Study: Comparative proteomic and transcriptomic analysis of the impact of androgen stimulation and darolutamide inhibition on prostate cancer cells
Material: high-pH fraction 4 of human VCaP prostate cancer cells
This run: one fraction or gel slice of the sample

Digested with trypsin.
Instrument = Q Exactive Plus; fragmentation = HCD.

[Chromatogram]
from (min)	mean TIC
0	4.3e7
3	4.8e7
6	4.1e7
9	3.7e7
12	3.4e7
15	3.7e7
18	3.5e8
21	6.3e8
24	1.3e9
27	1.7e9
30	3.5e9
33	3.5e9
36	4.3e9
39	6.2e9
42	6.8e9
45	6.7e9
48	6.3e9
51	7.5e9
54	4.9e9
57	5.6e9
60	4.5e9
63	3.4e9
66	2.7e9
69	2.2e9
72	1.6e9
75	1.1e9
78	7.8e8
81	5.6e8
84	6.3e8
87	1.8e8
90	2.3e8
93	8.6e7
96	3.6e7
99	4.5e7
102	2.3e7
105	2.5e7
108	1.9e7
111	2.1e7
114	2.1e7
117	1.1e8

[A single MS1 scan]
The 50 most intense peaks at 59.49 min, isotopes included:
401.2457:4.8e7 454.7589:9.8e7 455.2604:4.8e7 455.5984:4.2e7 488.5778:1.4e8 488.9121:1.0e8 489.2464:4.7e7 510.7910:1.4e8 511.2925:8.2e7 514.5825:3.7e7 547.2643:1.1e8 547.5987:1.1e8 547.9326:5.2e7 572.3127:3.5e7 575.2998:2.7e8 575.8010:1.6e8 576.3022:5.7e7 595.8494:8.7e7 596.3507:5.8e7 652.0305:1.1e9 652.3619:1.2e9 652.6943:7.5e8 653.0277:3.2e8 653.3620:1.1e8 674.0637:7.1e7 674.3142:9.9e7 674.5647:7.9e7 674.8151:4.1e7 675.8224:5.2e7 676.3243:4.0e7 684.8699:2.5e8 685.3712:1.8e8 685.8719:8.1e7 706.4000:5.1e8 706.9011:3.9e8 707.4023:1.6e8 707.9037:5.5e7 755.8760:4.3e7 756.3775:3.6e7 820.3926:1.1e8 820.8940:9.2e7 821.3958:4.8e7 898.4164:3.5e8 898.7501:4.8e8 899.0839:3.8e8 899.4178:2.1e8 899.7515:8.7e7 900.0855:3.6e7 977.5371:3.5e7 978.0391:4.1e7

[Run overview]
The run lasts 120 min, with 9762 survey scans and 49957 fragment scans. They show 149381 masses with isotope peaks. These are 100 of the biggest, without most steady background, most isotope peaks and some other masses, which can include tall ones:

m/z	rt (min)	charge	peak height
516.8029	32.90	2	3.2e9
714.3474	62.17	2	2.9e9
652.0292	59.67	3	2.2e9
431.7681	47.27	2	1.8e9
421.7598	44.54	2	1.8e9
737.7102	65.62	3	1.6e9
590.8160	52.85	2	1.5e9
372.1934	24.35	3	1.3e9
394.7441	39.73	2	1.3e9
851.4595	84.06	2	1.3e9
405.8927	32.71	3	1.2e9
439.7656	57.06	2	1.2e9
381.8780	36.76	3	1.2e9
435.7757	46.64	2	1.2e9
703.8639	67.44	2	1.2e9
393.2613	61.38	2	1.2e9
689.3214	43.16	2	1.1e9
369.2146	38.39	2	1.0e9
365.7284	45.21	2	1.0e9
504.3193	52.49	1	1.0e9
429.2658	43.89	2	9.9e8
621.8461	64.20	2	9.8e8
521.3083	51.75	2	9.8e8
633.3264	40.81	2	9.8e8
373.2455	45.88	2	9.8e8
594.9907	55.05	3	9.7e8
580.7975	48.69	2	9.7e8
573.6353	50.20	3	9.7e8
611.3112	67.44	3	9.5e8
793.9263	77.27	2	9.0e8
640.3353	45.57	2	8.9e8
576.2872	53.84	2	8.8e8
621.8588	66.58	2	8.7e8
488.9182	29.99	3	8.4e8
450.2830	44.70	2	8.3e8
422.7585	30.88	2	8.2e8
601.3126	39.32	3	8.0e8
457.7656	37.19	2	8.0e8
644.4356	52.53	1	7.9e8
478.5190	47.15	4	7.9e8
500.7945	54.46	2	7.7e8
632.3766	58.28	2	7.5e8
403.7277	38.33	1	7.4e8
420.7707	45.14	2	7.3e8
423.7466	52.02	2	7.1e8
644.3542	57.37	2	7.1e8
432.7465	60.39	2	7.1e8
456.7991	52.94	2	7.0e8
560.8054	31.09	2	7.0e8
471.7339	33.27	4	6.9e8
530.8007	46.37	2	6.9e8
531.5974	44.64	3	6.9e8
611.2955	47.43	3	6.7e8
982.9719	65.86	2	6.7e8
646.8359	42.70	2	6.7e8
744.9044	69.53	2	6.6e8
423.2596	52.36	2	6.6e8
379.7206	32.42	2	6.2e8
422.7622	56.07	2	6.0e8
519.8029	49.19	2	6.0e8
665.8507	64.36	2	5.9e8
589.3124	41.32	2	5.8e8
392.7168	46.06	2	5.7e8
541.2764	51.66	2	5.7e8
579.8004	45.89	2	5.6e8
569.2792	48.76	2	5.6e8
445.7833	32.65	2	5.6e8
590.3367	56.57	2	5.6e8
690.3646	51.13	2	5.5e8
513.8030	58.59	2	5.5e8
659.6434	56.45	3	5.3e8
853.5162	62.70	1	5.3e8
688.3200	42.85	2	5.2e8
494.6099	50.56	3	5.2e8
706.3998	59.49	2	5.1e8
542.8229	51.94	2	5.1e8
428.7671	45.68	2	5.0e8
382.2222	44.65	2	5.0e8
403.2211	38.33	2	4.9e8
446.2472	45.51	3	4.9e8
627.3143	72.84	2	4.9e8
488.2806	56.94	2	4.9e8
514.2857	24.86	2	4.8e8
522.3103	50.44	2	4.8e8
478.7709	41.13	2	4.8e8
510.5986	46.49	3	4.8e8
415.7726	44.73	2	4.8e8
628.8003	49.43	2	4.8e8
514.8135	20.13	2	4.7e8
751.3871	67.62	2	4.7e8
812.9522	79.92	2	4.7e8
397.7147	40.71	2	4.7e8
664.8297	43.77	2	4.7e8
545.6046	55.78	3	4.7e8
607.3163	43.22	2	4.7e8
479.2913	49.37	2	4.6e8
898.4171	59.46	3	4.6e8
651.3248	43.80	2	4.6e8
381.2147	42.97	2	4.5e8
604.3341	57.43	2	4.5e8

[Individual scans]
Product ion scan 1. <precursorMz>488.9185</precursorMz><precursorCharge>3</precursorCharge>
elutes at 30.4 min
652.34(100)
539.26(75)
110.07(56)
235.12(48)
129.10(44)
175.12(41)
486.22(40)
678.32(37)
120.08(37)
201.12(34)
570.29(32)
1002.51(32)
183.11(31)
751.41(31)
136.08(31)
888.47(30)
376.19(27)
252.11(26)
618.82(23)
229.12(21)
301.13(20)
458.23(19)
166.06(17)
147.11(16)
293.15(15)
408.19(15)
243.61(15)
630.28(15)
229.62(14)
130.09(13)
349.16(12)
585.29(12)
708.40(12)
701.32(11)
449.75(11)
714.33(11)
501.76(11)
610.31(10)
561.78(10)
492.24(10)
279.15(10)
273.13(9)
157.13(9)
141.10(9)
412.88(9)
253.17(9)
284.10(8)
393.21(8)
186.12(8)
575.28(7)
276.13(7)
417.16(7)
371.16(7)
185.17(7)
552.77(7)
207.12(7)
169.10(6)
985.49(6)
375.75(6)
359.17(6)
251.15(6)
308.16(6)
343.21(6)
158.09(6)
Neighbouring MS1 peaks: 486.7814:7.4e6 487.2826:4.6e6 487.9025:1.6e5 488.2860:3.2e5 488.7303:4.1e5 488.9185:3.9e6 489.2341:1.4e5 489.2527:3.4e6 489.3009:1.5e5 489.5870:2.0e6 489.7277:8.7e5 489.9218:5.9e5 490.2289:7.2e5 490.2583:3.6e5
Annotated peaks:
y1 +R	175.12
y3 +SN	376.19
y4 +Y	539.26
y5 +L	652.34
y6 +V	751.41
y7 +H	888.47
y8 +N	1002.51
y8^2	501.76
y9^2 +H	570.29
y10^2 +P	618.82
y10^3	412.88
b2 +LD	229.12
b6	714.33
y1-17	158.09
y3-17	359.17
y8-17	985.49
y9-17^2	561.78
a2	201.12
internal-PH-28	207.12
internal-PH	235.12
internal-HN	252.11
internal-PHN	349.16
internal-PHNH	486.22
internal-PHNHV	585.29
imm(H)	110.07
imm(Y)	136.08
Leading candidate: LDPHNHVLYSNR
Confidence in the match: 99%
Alternative assignments: none
Protein: Stress-induced-phosphoprotein 1 (STIP1, P31948)

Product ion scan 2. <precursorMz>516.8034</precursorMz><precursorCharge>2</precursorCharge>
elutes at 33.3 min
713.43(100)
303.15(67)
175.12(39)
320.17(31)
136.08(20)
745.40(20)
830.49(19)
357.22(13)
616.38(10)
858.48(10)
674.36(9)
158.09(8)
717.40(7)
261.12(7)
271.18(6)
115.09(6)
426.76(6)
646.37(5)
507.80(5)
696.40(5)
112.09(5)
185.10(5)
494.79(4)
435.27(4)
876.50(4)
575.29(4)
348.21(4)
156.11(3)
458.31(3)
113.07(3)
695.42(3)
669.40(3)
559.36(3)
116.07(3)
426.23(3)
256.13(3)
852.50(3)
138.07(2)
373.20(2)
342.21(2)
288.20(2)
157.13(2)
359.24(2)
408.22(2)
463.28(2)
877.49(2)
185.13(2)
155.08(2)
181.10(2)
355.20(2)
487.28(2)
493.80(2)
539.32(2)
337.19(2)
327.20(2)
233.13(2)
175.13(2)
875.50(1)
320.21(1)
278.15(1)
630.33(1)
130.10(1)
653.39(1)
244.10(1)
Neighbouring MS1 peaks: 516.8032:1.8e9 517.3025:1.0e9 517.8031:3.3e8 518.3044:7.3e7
Annotated peaks:
y1 +R	175.12
y2 +L	288.20
y3 +A	359.24
y4 +V	458.31
y5 +T	559.36
y6 +G	616.38
y7 +P	713.43
y7^2	357.22
y8^2 +R	435.27
b2 +YR	320.17
b5 +PGT	575.29
b6 +V	674.36
b7 +A	745.40
b7^2	373.20
b8 +L	858.48
y1-17	158.09
y2-17	271.18
y3-17	342.21
y7-18	695.42
y7-17	696.40
y7-18^2	348.21
y8-17	852.50
y8-17^2	426.76
b2-17	303.15
a6	646.37
a7	717.40
a8	830.49
prec-18^2	507.80
internal-PG	155.08
internal-AL-28	157.13
internal-AL	185.13
internal-PGT	256.13
internal-PGTV	355.20
internal-PGTVA	426.23
internal-PGTVAL	539.32
imm(R-17)	112.09
imm(Y)	136.08
Leading candidate: YRPGTVALR
Confidence in the match: 99%
Alternative assignments: none
Protein: Histone H3.1 (H3C1, P68431) (or a close relative)

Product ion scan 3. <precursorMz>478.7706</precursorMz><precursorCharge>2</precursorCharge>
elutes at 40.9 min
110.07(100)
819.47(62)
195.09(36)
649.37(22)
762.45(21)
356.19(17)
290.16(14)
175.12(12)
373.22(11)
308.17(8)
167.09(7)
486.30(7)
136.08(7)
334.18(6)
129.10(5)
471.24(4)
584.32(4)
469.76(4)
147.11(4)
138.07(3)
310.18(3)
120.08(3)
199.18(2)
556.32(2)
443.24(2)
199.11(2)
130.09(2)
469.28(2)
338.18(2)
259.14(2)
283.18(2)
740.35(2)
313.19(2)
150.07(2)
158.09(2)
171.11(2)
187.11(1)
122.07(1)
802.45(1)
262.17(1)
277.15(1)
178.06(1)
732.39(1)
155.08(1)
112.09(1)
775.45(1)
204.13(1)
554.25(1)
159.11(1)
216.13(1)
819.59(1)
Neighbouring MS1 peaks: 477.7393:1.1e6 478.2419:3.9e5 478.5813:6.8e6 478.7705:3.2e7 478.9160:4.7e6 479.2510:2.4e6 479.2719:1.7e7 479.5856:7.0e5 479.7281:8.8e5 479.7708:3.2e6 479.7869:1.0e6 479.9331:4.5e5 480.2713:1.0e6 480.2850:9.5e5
Annotated peaks:
y1 +R	175.12
y3 +PT	373.22
y4 +L	486.30
y5 +Y	649.37
y6 +L	762.45
y7 +G	819.47
b2 +HG	195.09
b3 +L	308.17
b4 +Y	471.24
b5 +L	584.32
y1-17	158.09
y2-17	259.14
y3-17	356.19
y4-17	469.28
y7-17	802.45
b3-18	290.16
a2	167.09
a4	443.24
a5	556.32
prec-18^2	469.76
internal-GL	171.11
internal-PT	199.11
internal-LY	277.15
internal-GLY	334.18
imm(H)	110.07
imm(R-17)	112.09
imm(Y)	136.08
Leading candidate: HGLYLPTR
Confidence in the match: 99%
Alternative assignments: none
Protein: Fatty acid synthase (FASN, P49327)

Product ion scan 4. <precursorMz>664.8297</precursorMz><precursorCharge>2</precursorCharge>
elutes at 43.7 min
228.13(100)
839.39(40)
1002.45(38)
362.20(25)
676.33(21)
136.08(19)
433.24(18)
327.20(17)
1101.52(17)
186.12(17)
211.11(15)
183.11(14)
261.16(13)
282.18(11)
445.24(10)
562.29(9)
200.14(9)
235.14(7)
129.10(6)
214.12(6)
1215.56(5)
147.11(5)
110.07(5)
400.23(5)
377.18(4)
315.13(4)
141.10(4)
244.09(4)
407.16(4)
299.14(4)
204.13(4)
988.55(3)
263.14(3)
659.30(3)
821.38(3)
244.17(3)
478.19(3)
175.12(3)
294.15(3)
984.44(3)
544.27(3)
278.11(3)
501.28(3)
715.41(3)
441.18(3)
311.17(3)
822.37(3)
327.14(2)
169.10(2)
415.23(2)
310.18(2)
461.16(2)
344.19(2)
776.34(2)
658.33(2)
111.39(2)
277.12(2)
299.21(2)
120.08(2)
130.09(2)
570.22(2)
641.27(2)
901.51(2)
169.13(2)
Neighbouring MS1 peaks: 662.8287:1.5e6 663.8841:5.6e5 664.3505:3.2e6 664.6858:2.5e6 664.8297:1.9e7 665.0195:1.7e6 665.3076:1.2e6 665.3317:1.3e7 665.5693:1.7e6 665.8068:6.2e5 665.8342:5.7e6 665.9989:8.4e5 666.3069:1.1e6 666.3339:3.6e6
Annotated peaks:
y1 +K	147.11
y2 +G	204.13
y3 +G	261.16
y4 +T	362.20
y5 +A	433.24
y6 +E	562.29
y7 +N	676.33
y8 +Y	839.39
y9 +Y	1002.45
y10 +V	1101.52
y11 +N	1215.56
b2 +IN	228.13
b3 +V	327.20
y1-18	129.10
y1-17	130.09
y2-18	186.12
y4-18	344.19
y5-18	415.23
y6-18	544.27
y7-17	659.30
y8-18	821.38
y8-17	822.37
y9-18	984.44
b2-17	211.11
b3-17	310.18
a2	200.14
a3	299.21
internal-NV	214.12
internal-VY-28	235.14
internal-NE	244.09
internal-VY	263.14
internal-YN	278.11
internal-NEA	315.13
internal-NVY	377.18
internal-YNE	407.16
internal-YYN	441.18
internal-YNEA	478.19
internal-YYNE	570.22
imm(Y)	136.08
Leading candidate: INVYYNEATGGK
Confidence in the match: 99%
Alternative assignments: none
Protein: Tubulin beta-4B chain (TUBB4B, P68371)
Probably co-isolated: NPVLQQDAHSSVTITPQR/3 at m/z 664.35, with y1 175.12, b3 311.17, y4 501.28, y6 715.41, y8 901.51, y9 988.55

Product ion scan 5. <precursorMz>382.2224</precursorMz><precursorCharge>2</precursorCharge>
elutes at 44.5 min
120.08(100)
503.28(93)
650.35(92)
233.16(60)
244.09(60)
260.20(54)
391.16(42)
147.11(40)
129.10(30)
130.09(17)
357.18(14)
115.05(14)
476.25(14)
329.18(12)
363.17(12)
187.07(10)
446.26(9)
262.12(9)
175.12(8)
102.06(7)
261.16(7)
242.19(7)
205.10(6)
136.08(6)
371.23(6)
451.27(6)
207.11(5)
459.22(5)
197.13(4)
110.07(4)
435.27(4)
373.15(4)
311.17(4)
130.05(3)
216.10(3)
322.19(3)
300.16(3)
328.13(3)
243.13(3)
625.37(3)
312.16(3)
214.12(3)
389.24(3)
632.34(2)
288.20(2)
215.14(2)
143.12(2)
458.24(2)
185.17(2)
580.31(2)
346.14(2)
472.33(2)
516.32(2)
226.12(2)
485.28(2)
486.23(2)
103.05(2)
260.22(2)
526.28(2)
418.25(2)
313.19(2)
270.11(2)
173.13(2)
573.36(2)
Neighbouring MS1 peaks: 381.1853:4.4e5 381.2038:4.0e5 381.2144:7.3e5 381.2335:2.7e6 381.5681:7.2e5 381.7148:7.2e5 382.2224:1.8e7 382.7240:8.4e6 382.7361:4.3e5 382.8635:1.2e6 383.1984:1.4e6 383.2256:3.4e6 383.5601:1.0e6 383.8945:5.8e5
Annotated peaks:
y1 +K	147.11
y2 +I	260.20
y3 +E	389.24
y4 +G	446.26
y5 +G	503.28
y6 +F	650.35
b2 +IF	261.16
y1-18	129.10
y1-17	130.09
y2-18	242.19
y3-18	371.23
y5-18	485.28
y6-18	632.34
b5-18	486.23
a2	233.16
internal-GG	115.05
internal-GE	187.07
internal-FG	205.10
internal-EI-28	215.14
internal-EI	243.13
internal-GGE	244.09
internal-FGG	262.12
internal-GEI	300.16
internal-GGEI	357.18
internal-FGGE	391.16
imm(E)	102.06
imm(F)	120.08
Leading candidate: IFGGEIK
Confidence in the match: 99%
Alternative assignments: none
Protein: Protein disulfide-isomerase (P4HB, P07237)

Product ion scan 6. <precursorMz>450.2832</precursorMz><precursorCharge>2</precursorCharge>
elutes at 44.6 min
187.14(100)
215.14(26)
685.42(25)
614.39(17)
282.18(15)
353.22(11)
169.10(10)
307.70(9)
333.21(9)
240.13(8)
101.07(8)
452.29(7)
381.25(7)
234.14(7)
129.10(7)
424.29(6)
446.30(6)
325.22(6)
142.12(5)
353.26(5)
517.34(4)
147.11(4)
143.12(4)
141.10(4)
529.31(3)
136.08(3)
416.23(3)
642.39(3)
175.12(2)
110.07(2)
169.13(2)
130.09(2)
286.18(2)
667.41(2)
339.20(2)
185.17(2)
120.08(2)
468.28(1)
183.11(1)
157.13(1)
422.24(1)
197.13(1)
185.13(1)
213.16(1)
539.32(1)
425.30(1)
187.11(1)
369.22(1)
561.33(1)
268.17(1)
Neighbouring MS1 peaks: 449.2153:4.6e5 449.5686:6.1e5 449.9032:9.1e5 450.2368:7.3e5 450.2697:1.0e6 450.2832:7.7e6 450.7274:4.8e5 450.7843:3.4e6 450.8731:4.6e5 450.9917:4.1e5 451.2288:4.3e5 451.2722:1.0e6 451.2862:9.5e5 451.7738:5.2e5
Annotated peaks:
y1 +K	147.11
y2 +S	234.14
y3 +V	333.21
y4 +L	446.30
y5 +A	517.34
y6 +P	614.39
y6^2	307.70
y7 +A	685.42
b2 +TI	215.14
b3 +A	286.18
y1-18	129.10
y1-17	130.09
y7-18	667.41
b2-18	197.13
b3-18	268.17
a2	187.14
internal-AP-28	141.10
internal-IA-28	157.13
internal-AP	169.10
internal-IA	185.13
internal-LV-28	185.17
internal-VS	187.11
internal-LV	213.16
internal-APA	240.13
internal-IAP	282.18
internal-IAPA	353.22
internal-PALV	381.25
internal-PALVS	468.28
Leading candidate: TIAPALVSK
Confidence in the match: 99%
Alternative assignments: none
Protein: Alpha-enolase (ENO1, P06733)

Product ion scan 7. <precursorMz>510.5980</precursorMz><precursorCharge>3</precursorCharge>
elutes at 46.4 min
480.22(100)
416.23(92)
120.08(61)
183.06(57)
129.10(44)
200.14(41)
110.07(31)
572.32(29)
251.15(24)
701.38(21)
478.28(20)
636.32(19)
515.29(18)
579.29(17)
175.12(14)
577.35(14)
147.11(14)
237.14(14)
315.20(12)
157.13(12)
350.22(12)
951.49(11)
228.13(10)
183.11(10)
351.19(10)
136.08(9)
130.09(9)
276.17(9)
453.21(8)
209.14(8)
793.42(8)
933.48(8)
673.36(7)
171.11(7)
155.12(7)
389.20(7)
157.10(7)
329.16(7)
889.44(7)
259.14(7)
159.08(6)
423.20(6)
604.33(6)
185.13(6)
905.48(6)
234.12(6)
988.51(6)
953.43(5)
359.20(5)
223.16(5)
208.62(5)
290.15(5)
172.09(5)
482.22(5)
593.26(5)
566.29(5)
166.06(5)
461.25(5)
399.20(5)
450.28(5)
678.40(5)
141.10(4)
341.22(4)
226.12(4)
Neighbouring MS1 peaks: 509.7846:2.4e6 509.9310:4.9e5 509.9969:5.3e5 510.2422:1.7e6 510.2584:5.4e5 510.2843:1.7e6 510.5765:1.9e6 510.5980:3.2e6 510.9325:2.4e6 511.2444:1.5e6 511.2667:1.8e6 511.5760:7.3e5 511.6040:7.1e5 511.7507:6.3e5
Annotated peaks:
y1 +R	175.12
y2 +T	276.17
y3 +M[Oxidation]	423.20
y4 +G	480.22
y5 +V	579.29
y5^2	290.15
y6 +G	636.32
y9 +TDT	953.43
b2 +NL	228.13
b3 +L	341.22
b4 +H	478.28
b5 +V	577.35
b6 +T	678.40
b7 +D	793.42
b9 +TG	951.49
y2-17	259.14
y3-64	359.20
y4-64	416.23
y5-64	515.29
y6-64	572.32
y7-64	673.36
y9-64	889.44
y10-64	988.51
b4-17	461.25
b9-18	933.48
a2	200.14
a4	450.28
internal-LHV	350.22
internal-HVTD	453.21
imm(H)	110.07
Leading candidate: NLLHVTDTGVGM[Oxidation]TR
Confidence in the match: 99%
Alternative assignments: none
Protein: Endoplasmin (HSP90B1, P14625)

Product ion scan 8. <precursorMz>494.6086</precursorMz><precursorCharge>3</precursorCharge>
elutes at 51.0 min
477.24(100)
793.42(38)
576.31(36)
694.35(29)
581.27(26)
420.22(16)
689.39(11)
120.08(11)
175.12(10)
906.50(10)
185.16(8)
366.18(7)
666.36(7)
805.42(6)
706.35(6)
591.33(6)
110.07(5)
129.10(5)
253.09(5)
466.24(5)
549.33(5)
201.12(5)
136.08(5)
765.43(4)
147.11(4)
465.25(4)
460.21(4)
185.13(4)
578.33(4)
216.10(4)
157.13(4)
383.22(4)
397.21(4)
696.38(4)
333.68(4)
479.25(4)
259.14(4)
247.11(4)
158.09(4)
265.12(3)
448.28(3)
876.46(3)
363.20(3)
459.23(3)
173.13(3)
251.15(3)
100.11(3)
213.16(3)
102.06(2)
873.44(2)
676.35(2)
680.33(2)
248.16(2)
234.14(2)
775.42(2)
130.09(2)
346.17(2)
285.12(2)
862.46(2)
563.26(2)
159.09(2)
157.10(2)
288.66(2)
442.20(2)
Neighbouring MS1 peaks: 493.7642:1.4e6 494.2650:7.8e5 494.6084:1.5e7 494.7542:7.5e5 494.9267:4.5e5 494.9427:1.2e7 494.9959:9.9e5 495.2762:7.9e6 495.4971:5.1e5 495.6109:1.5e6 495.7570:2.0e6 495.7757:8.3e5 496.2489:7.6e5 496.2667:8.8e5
Annotated peaks:
y1 +R	175.12
y3 +ST	363.20
y4 +G	420.22
y5 +G	477.24
y6 +V	576.31
y6^2	288.66
y7 +L	689.39
b2 +SQ	216.10
b4 +IH	466.24
b5 +D	581.27
b6 +I	694.35
b7 +V	793.42
b8 +L	906.50
y1-17	158.09
y2-17	259.14
y3-17	346.17
y5-18	459.23
y5-17	460.21
b5-18	563.26
b6-18	676.35
a6	666.36
a7	765.43
internal-VG-28	129.10
internal-VG	157.10
internal-IV-28	185.16
internal-IV	213.16
internal-IH	251.15
internal-HD	253.09
internal-IHD	366.18
internal-HDIV	465.25
imm(H)	110.07
Leading candidate: SQIHDIVLVGGSTR
Confidence in the match: 99%
Alternative assignments: none
Protein: Heat shock cognate 71 kDa protein (HSPA8, P11142)

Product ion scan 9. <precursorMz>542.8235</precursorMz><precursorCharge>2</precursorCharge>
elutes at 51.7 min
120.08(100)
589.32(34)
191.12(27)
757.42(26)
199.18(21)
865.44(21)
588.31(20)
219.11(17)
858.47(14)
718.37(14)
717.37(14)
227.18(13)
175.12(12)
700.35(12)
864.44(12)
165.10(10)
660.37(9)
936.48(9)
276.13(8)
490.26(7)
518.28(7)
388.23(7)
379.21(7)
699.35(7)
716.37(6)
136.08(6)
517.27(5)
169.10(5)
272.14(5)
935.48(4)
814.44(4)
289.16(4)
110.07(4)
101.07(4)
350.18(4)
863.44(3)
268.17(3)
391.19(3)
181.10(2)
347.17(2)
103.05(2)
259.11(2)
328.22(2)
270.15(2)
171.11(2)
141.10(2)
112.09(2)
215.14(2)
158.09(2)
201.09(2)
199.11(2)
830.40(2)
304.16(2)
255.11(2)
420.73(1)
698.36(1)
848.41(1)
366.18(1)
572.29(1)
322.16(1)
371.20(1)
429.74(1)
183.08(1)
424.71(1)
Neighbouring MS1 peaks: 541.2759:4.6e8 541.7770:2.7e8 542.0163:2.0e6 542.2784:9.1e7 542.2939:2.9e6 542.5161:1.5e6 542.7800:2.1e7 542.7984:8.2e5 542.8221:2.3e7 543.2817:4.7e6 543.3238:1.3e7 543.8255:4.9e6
Annotated peaks:
y1 +R	175.12
y2 +E	304.16
y3 +S	391.19
y4 +V	490.26
y6 +AV	660.37
y7 +P	757.42
y7^2	379.21
y8 +T	858.47
y8^2	429.74
b2 +LI	227.18
b3 +T	328.22
y1-17	158.09
y8-18^2	420.73
a2	199.18
internal-PAV	268.17
internal-TPA	270.15
imm(R-17)	112.09
Leading candidate: LITPAVVSER
Confidence in the match: 99%
Alternative assignments: none
Protein: Small ribosomal subunit protein eS25 (RPS25, P62851)
Probably co-isolated: FAFQAEVNR/2 at m/z 541.28, with b2 219.11, y2 289.16, b3 366.18, y3 388.23, y4 517.27, y5 588.31, y6 716.37, y7 863.44

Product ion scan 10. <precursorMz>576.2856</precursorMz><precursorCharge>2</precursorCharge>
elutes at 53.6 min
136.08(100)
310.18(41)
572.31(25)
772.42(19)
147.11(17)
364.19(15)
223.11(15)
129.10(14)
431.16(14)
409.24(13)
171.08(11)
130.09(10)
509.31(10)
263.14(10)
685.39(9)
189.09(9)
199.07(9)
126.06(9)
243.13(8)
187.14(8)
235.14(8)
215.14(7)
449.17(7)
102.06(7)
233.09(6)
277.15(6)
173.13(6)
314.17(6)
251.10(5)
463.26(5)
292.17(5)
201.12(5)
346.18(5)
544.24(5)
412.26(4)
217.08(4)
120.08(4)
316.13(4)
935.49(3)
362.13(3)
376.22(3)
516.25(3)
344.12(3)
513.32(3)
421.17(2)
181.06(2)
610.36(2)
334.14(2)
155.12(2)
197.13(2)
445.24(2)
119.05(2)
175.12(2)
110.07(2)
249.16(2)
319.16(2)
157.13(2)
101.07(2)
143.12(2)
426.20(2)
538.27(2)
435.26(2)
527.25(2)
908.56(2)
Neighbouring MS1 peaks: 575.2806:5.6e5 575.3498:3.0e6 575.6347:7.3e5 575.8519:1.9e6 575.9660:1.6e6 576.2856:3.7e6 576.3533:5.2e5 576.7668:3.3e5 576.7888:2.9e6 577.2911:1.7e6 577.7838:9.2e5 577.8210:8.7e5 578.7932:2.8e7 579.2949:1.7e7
Annotated peaks:
y1 +K	147.11
y2 +Y	310.18
y3 +V	409.24
y4 +Y	572.31
y5 +I	685.39
y6 +S	772.42
y7 +Y	935.49
b2 +ES	217.08
y1-18	129.10
y1-17	130.09
y2-18	292.17
b2-18	199.07
b3-18	362.13
b4-18	449.17
a1	102.06
a2	189.09
internal-SI-28	173.13
internal-SI	201.12
internal-SY-28	223.11
internal-SY-18	233.09
internal-YV-28	235.14
internal-IY-28	249.16
internal-SY	251.10
internal-YV	263.14
internal-IY	277.15
internal-YSI-18	346.18
internal-YSI	364.19
internal-IYV	376.22
internal-YVY	426.20
internal-SIYV	463.26
internal-YSIY	527.25
imm(Y)	136.08
Leading candidate: ESYSIYVYK
Confidence in the match: 99%
Alternative assignments: none
Protein: Histone H2B type 1-J (H2BC11, P06899) (or a close relative)
Probably co-isolated: LEAIITPPPAK/2 at m/z 575.35, with b2 243.13, b3 314.17, y4 412.26, y5 509.31, y6 610.36

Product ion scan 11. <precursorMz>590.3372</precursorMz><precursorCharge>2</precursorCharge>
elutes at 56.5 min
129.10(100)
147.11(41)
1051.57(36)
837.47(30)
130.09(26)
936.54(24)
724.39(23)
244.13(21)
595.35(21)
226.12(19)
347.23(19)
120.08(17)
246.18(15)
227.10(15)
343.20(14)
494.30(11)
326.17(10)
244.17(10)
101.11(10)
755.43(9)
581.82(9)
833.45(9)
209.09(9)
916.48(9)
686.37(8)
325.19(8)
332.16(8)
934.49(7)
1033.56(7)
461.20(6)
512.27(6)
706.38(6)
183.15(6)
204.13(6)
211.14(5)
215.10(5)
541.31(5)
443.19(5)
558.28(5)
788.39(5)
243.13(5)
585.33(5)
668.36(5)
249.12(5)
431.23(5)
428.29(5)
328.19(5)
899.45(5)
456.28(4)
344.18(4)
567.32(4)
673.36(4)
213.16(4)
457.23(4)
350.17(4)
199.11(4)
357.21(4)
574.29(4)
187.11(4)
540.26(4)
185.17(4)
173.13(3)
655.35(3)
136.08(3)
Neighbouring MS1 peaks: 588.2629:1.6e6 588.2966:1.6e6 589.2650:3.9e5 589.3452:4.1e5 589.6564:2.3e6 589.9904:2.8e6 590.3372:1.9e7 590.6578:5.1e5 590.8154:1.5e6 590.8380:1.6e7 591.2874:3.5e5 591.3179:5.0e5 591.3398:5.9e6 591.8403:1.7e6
Annotated peaks:
y1 +K	147.11
y2 +V	246.18
y3 +T	347.23
y4 +F	494.30
y5 +T	595.35
y6 +E	724.39
y7 +L	837.47
y8 +V	936.54
y9 +D	1051.57
b2 +KD	244.13
b3 +V	343.20
b4 +L	456.28
b5 +E	585.33
b6 +T	686.37
b7 +F	833.45
b8 +T	934.49
b9 +V	1033.56
y1-18	129.10
y1-17	130.09
y6-18	706.38
b2-18	226.12
b2-17	227.10
b3-18	325.19
b3-17	326.17
b6-18	668.36
b8-18	916.48
a1	101.11
a4	428.29
prec-17^2	581.82
internal-VL-28	185.17
internal-DV-28	187.11
internal-VL	213.16
internal-DV	215.10
internal-LE	243.13
internal-TF	249.12
internal-DVL	328.19
internal-TFT-18	332.16
internal-LET	344.18
internal-TFT	350.17
internal-DVLE	457.23
imm(F)	120.08
Leading candidate: KDVLETFTVK
Confidence in the match: 99%
Alternative assignments: none
Protein: CD9 antigen (CD9, P21926)

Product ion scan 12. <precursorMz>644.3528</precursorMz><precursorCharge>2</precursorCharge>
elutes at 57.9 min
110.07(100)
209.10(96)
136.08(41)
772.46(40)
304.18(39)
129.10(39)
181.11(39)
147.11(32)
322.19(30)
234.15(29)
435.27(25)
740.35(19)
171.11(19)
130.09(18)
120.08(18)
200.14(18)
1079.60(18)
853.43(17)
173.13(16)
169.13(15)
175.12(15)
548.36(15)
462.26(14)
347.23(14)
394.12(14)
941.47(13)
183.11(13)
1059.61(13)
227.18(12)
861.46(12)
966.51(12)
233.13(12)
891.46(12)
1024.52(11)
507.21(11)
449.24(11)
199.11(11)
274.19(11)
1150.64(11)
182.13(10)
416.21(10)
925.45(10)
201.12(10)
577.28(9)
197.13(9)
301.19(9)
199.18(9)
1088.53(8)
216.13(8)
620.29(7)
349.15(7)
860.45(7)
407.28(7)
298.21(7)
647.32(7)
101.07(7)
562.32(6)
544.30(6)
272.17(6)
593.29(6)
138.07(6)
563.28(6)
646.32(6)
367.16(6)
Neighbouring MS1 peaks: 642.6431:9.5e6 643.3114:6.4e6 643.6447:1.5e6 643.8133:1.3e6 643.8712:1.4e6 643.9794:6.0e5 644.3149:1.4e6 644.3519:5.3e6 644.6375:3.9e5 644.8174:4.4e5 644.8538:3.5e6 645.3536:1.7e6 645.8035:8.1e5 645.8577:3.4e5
Annotated peaks:
y1 +K	147.11
y2 +S	234.15
y3 +L	347.23
y4 +D	462.26
y5 +D	577.28
y6 +Y	740.35
y7 +I	853.43
y8 +I	966.51
y9 +L	1079.60
y10 +A	1150.64
b2 +HA	209.10
b3 +L	322.19
b4 +I	435.27
b5 +I	548.36
b8 +YDD	941.47
y1-18	129.10
y1-17	130.09
y2-18	216.13
b3-18	304.18
a2	181.11
a4	407.28
internal-LS-28	173.13
internal-LS-18	183.11
internal-LI-28	199.18
internal-LS	201.12
internal-LI	227.18
internal-YDD	394.12
internal-IYDD	507.21
imm(H)	110.07
imm(Y)	136.08
Leading candidate: HALIIYDDLSK
Confidence in the match: 99%
Alternative assignments: none
Protein: ATP synthase F(1) complex subunit alpha, mitochondrial (ATP5F1A, P25705)

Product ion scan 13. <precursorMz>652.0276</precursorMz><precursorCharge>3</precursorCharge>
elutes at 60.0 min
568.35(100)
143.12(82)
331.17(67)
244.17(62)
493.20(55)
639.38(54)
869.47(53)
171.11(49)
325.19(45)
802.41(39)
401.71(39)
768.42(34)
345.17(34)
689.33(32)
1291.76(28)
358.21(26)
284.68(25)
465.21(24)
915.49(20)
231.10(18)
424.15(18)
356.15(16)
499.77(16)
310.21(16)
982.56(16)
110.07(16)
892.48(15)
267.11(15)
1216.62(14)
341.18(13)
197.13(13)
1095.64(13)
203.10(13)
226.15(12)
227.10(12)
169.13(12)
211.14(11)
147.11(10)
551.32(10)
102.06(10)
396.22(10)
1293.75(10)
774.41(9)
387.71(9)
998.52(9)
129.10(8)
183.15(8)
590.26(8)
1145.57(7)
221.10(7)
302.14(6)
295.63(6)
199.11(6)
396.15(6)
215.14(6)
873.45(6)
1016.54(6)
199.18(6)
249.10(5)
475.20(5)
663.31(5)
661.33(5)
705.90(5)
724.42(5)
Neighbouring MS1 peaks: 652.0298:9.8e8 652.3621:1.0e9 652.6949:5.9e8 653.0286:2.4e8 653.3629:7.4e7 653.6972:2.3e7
Annotated peaks:
y1 +K	147.11
y2 +P	244.17
y3 +N	358.21
y5 +PL	568.35
y5^2	284.68
y6 +A	639.38
y7 +E	768.42
y8 +T	869.47
y9 +L	982.56
y10 +L	1095.64
y12 +PV	1291.76
y16^2	892.48
b2 +VA	171.11
b6	663.31
y1-18	129.10
y2-18	226.15
y3-17	341.18
y5-17	551.32
y13-18^2	705.90
a2	143.12
internal-PV-28	169.13
internal-PL-28	183.15
internal-PV	197.13
internal-PE-28	199.11
internal-TE-28	203.10
internal-PL	211.14
internal-LT	215.14
internal-PE	227.10
internal-TE	231.10
internal-EH-18	249.10
internal-EH	267.11
internal-TEA	302.14
internal-PVL	310.21
internal-PLN	325.19
internal-PEE	356.15
internal-EEH	396.15
internal-APLN	396.22
internal-PEEH	493.20
internal-PEEHP	590.26
internal-PEEHPV	689.33
imm(E)	102.06
imm(H)	110.07
Leading candidate: VAPEEHPVLLTEAPLNPK
Confidence in the match: 99%
Alternative assignments: none
Protein: Actin, cytoplasmic 2 (ACTG1, P63261) (or a close relative)

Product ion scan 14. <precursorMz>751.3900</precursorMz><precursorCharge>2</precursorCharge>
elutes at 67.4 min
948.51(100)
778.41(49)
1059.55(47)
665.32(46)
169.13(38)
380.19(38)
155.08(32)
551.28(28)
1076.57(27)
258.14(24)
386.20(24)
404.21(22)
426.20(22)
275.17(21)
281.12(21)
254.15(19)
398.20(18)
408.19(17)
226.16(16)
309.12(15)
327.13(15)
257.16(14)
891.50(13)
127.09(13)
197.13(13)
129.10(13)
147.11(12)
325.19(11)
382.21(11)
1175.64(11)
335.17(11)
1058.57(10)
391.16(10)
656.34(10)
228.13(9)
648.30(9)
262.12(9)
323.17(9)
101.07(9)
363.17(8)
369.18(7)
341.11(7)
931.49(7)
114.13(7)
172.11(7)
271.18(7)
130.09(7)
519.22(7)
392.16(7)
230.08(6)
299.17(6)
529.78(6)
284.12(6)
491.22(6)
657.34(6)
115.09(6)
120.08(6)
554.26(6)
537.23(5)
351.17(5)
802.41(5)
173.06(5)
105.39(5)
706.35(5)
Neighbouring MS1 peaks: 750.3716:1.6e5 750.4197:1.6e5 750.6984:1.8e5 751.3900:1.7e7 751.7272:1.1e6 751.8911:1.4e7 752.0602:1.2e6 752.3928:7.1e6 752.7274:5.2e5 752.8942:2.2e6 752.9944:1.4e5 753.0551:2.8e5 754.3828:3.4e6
Annotated peaks:
y1 +K	147.11
y2 +Q	275.17
y4 +FE	551.28
y5 +N	665.32
y6 +I	778.41
y7 +I	891.50
y8 +G	948.51
y9 +Q	1076.57
y10 +V	1175.64
b2 +GD	173.06
b3 +G	230.08
b4 +P	327.13
b5 +V	426.20
b6 +Q	554.26
y1-18	129.10
y1-17	130.09
y2-18	257.16
y2-17	258.14
y3-18	386.20
y5-17	648.30
y8-17	931.49
y9-18	1058.57
y9-17	1059.55
y9-18^2	529.78
b4-18	309.12
b5-18	408.19
b6-17	537.23
b8-18	706.35
a5	398.20
internal-GP-28	127.09
internal-GP	155.08
internal-PV-28	169.13
internal-PV	197.13
internal-VQ	228.13
internal-GPV	254.15
internal-NF	262.12
internal-QGI	299.17
internal-PVQ	325.19
internal-DGPV	369.18
internal-GPVQ	382.21
internal-NFE	391.16
internal-NFEQ	519.22
imm(Q)	101.07
imm(F)	120.08
Leading candidate: GDGPVQGIINFEQK
Confidence in the match: 99%
Alternative assignments: none
Protein: Superoxide dismutase [Cu-Zn] (SOD1, P00441)

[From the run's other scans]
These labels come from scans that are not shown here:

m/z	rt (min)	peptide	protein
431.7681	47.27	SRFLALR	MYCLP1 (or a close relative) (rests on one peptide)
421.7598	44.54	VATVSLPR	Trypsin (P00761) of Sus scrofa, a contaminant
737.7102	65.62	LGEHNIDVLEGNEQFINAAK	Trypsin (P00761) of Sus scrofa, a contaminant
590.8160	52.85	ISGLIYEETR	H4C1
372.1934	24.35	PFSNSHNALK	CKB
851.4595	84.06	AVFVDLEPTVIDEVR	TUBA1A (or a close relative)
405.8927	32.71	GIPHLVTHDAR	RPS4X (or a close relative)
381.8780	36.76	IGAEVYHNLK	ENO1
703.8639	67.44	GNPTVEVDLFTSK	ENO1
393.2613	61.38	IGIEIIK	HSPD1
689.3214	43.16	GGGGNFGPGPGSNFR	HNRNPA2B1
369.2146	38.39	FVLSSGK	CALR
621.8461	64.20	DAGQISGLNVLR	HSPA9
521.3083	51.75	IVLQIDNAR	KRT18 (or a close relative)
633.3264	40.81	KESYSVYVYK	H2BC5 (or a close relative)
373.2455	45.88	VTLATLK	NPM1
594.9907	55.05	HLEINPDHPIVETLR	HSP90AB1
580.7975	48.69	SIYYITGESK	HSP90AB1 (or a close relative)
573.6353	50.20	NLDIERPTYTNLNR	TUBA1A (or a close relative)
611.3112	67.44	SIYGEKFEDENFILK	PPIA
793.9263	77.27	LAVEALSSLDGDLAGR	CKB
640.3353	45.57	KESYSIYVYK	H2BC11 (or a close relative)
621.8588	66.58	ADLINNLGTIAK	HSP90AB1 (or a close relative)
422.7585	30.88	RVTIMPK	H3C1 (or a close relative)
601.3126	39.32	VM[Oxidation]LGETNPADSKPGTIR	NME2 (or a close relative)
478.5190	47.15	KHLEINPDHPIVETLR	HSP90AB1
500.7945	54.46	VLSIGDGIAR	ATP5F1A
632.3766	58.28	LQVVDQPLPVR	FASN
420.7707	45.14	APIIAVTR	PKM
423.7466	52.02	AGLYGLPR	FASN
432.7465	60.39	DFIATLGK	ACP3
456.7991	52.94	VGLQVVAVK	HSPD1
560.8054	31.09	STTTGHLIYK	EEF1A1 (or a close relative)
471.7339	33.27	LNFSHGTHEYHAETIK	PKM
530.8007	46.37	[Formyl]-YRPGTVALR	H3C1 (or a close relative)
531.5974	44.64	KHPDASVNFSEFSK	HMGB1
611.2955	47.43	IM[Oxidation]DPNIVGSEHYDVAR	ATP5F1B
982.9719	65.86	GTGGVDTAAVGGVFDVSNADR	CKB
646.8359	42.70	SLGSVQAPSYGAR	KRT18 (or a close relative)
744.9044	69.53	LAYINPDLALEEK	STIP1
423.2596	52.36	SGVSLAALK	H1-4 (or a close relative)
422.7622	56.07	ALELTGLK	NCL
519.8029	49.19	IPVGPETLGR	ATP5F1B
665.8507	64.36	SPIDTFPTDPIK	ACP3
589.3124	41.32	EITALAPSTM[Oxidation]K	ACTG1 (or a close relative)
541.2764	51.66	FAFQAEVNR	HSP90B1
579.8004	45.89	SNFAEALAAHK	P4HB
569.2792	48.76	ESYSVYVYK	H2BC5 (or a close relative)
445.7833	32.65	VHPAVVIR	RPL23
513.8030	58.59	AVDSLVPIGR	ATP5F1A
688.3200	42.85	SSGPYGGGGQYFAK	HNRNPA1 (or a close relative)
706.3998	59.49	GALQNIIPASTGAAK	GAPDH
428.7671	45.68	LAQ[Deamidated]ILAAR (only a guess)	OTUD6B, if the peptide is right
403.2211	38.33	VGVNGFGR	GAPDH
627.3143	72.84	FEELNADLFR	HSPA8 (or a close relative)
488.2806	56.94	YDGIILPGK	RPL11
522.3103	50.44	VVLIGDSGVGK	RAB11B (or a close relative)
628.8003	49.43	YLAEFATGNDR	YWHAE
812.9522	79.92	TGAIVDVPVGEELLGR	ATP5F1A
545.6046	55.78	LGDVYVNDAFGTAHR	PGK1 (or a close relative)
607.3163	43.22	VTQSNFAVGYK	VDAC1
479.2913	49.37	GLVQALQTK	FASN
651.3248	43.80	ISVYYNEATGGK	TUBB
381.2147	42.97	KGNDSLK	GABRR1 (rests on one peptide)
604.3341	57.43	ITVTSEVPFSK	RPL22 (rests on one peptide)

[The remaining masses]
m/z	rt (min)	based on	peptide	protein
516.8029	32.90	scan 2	YRPGTVALR	H3C1 (or a close relative)
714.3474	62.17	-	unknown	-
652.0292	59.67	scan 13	VAPEEHPVLLTEAPLNPK	ACTG1 (or a close relative)
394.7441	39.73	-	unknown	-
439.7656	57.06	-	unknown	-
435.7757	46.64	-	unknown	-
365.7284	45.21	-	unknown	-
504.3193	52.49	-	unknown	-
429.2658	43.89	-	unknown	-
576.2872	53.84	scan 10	ESYSIYVYK	H2BC11 (or a close relative)
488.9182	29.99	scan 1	LDPHNHVLYSNR	STIP1
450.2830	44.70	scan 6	TIAPALVSK	ENO1
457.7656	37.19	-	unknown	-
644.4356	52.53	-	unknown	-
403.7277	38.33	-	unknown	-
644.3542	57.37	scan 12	HALIIYDDLSK	ATP5F1A
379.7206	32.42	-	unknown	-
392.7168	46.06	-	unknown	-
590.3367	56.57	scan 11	KDVLETFTVK	CD9
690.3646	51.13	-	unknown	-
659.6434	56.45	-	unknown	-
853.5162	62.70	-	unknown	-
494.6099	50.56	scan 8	SQIHDIVLVGGSTR	HSPA8
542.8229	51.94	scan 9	LITPAVVSER	RPS25
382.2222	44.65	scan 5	IFGGEIK	P4HB
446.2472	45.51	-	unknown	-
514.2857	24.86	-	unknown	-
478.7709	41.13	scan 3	HGLYLPTR	FASN
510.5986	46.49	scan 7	NLLHVTDTGVGM[Oxidation]TR	HSP90B1
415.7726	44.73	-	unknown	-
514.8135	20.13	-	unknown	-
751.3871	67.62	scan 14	GDGPVQGIINFEQK	SOD1
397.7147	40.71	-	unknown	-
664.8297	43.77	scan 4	INVYYNEATGGK	TUBB4B
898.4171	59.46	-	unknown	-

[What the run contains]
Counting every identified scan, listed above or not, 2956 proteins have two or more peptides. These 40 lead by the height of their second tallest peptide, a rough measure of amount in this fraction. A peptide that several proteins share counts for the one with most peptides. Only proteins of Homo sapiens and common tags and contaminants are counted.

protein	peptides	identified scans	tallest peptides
Elongation factor 1-alpha 1 (EEF1A1, P68104) (or a close relative)	15	24	2.6e9 2.2e9 7.0e8
Trypsin (P00761, Sus scrofa), a common contaminant	6	22	1.8e9 1.6e9 1.8e8
Actin, cytoplasmic 2 (ACTG1, P63261)	21	68	2.2e9 1.5e9 1.0e9
Alpha-enolase (ENO1, P06733)	19	29	1.2e9 1.2e9 8.3e8
Histone H4 (H4C1, P62805)	7	23	1.5e9 1.2e9 4.9e8
Heat shock protein HSP 90-beta (HSP90AB1, P08238)	32	108	9.7e8 9.7e8 8.7e8
Tubulin alpha-1A chain (TUBA1A, Q71U36) (or a close relative)	15	42	1.3e9 9.7e8 5.1e8
Creatine kinase B-type (CKB, P12277)	15	83	1.3e9 9.0e8 6.7e8
Histone H2B type 1-J (H2BC11, P06899) (or a close relative)	2	7	8.9e8 8.8e8
Histone H3.1 (H3C1, P68431) (or a close relative)	6	23	3.2e9 8.2e8 5.1e8
Fatty acid synthase (FASN, P49327)	59	109	7.5e8 7.1e8 4.8e8
ATP synthase F(1) complex subunit alpha, mitochondrial (ATP5F1A, P25705)	18	36	7.7e8 7.1e8 5.5e8
60 kDa heat shock protein, mitochondrial (HSPD1, P10809)	24	56	1.2e9 7.0e8 4.4e8
Pyruvate kinase PKM (PKM, P14618)	21	47	7.3e8 6.9e8 1.7e8
High mobility group protein B1 (HMGB1, P09429)	10	32	1.0e9 6.9e8 9.4e7
Keratin, type I cytoskeletal 18 (KRT18, P05783)	22	50	9.8e8 6.7e8 4.3e8
Stress-induced-phosphoprotein 1 (STIP1, P31948)	26	48	8.4e8 6.6e8 3.5e8
ATP synthase F(1) complex subunit beta, mitochondrial (ATP5F1B, P06576)	15	33	6.7e8 6.0e8 1.8e8
Prostatic acid phosphatase (ACP3, P15309)	11	20	7.1e8 5.9e8 9.0e7
Histone H2B type 1-D (H2BC5, P58876) (or a close relative)	6	19	9.8e8 5.6e8 2.0e8
Heat shock cognate 71 kDa protein (HSPA8, P11142)	18	48	9.3e8 5.2e8 4.9e8
Glyceraldehyde-3-phosphate dehydrogenase (GAPDH, P04406)	14	36	6.3e8 5.1e8 4.9e8
Protein disulfide-isomerase (P4HB, P07237)	21	40	5.6e8 5.0e8 3.6e8
Histone H1.4 (H1-4, P10412)	7	12	6.6e8 5.0e8 3.0e8
Endoplasmin (HSP90B1, P14625)	31	88	5.7e8 4.8e8 2.1e8
Nucleolin (NCL, P19338)	16	30	6.0e8 4.8e8 3.3e8
Endoplasmic reticulum chaperone BiP (HSPA5, P11021)	31	71	6.0e8 4.4e8 4.0e8
Tubulin beta-4B chain (TUBB4B, P68371)	12	37	4.7e8 4.3e8 2.7e8
Peroxiredoxin-1 (PRDX1, Q06830)	11	20	9.3e8 4.3e8 1.6e8
Tubulin beta chain (TUBB, P07437)	2	10	4.6e8 4.0e8
GTP-binding nuclear protein Ran (RAN, P62826)	8	11	3.9e8 3.8e8 3.3e8
Histone H2A type 1-B/E (H2AC4, P04908) (or a close relative)	4	37	3.6e9 3.7e8 3.5e6
L-lactate dehydrogenase B chain (LDHB, P07195)	12	24	4.5e8 3.7e8 1.0e8
Peptidyl-prolyl cis-trans isomerase B (PPIB, P23284)	11	26	4.1e8 3.6e8 2.9e8
Calnexin (CANX, P27824)	8	18	4.3e8 3.6e8 1.8e8
14-3-3 protein epsilon (YWHAE, P62258)	17	47	4.8e8 3.5e8 3.3e8
Small ribosomal subunit protein eS25 (RPS25, P62851)	3	5	5.1e8 3.5e8 5.6e7
Small ribosomal subunit protein uS17 (RPS11, P62280)	9	15	3.5e8 3.4e8 2.3e8
Keratin, type II cytoskeletal 8 (KRT8, P05787)	28	63	4.4e8 3.3e8 3.1e8
Malate dehydrogenase, mitochondrial (MDH2, P40926)	8	19	4.0e8 3.2e8 1.2e8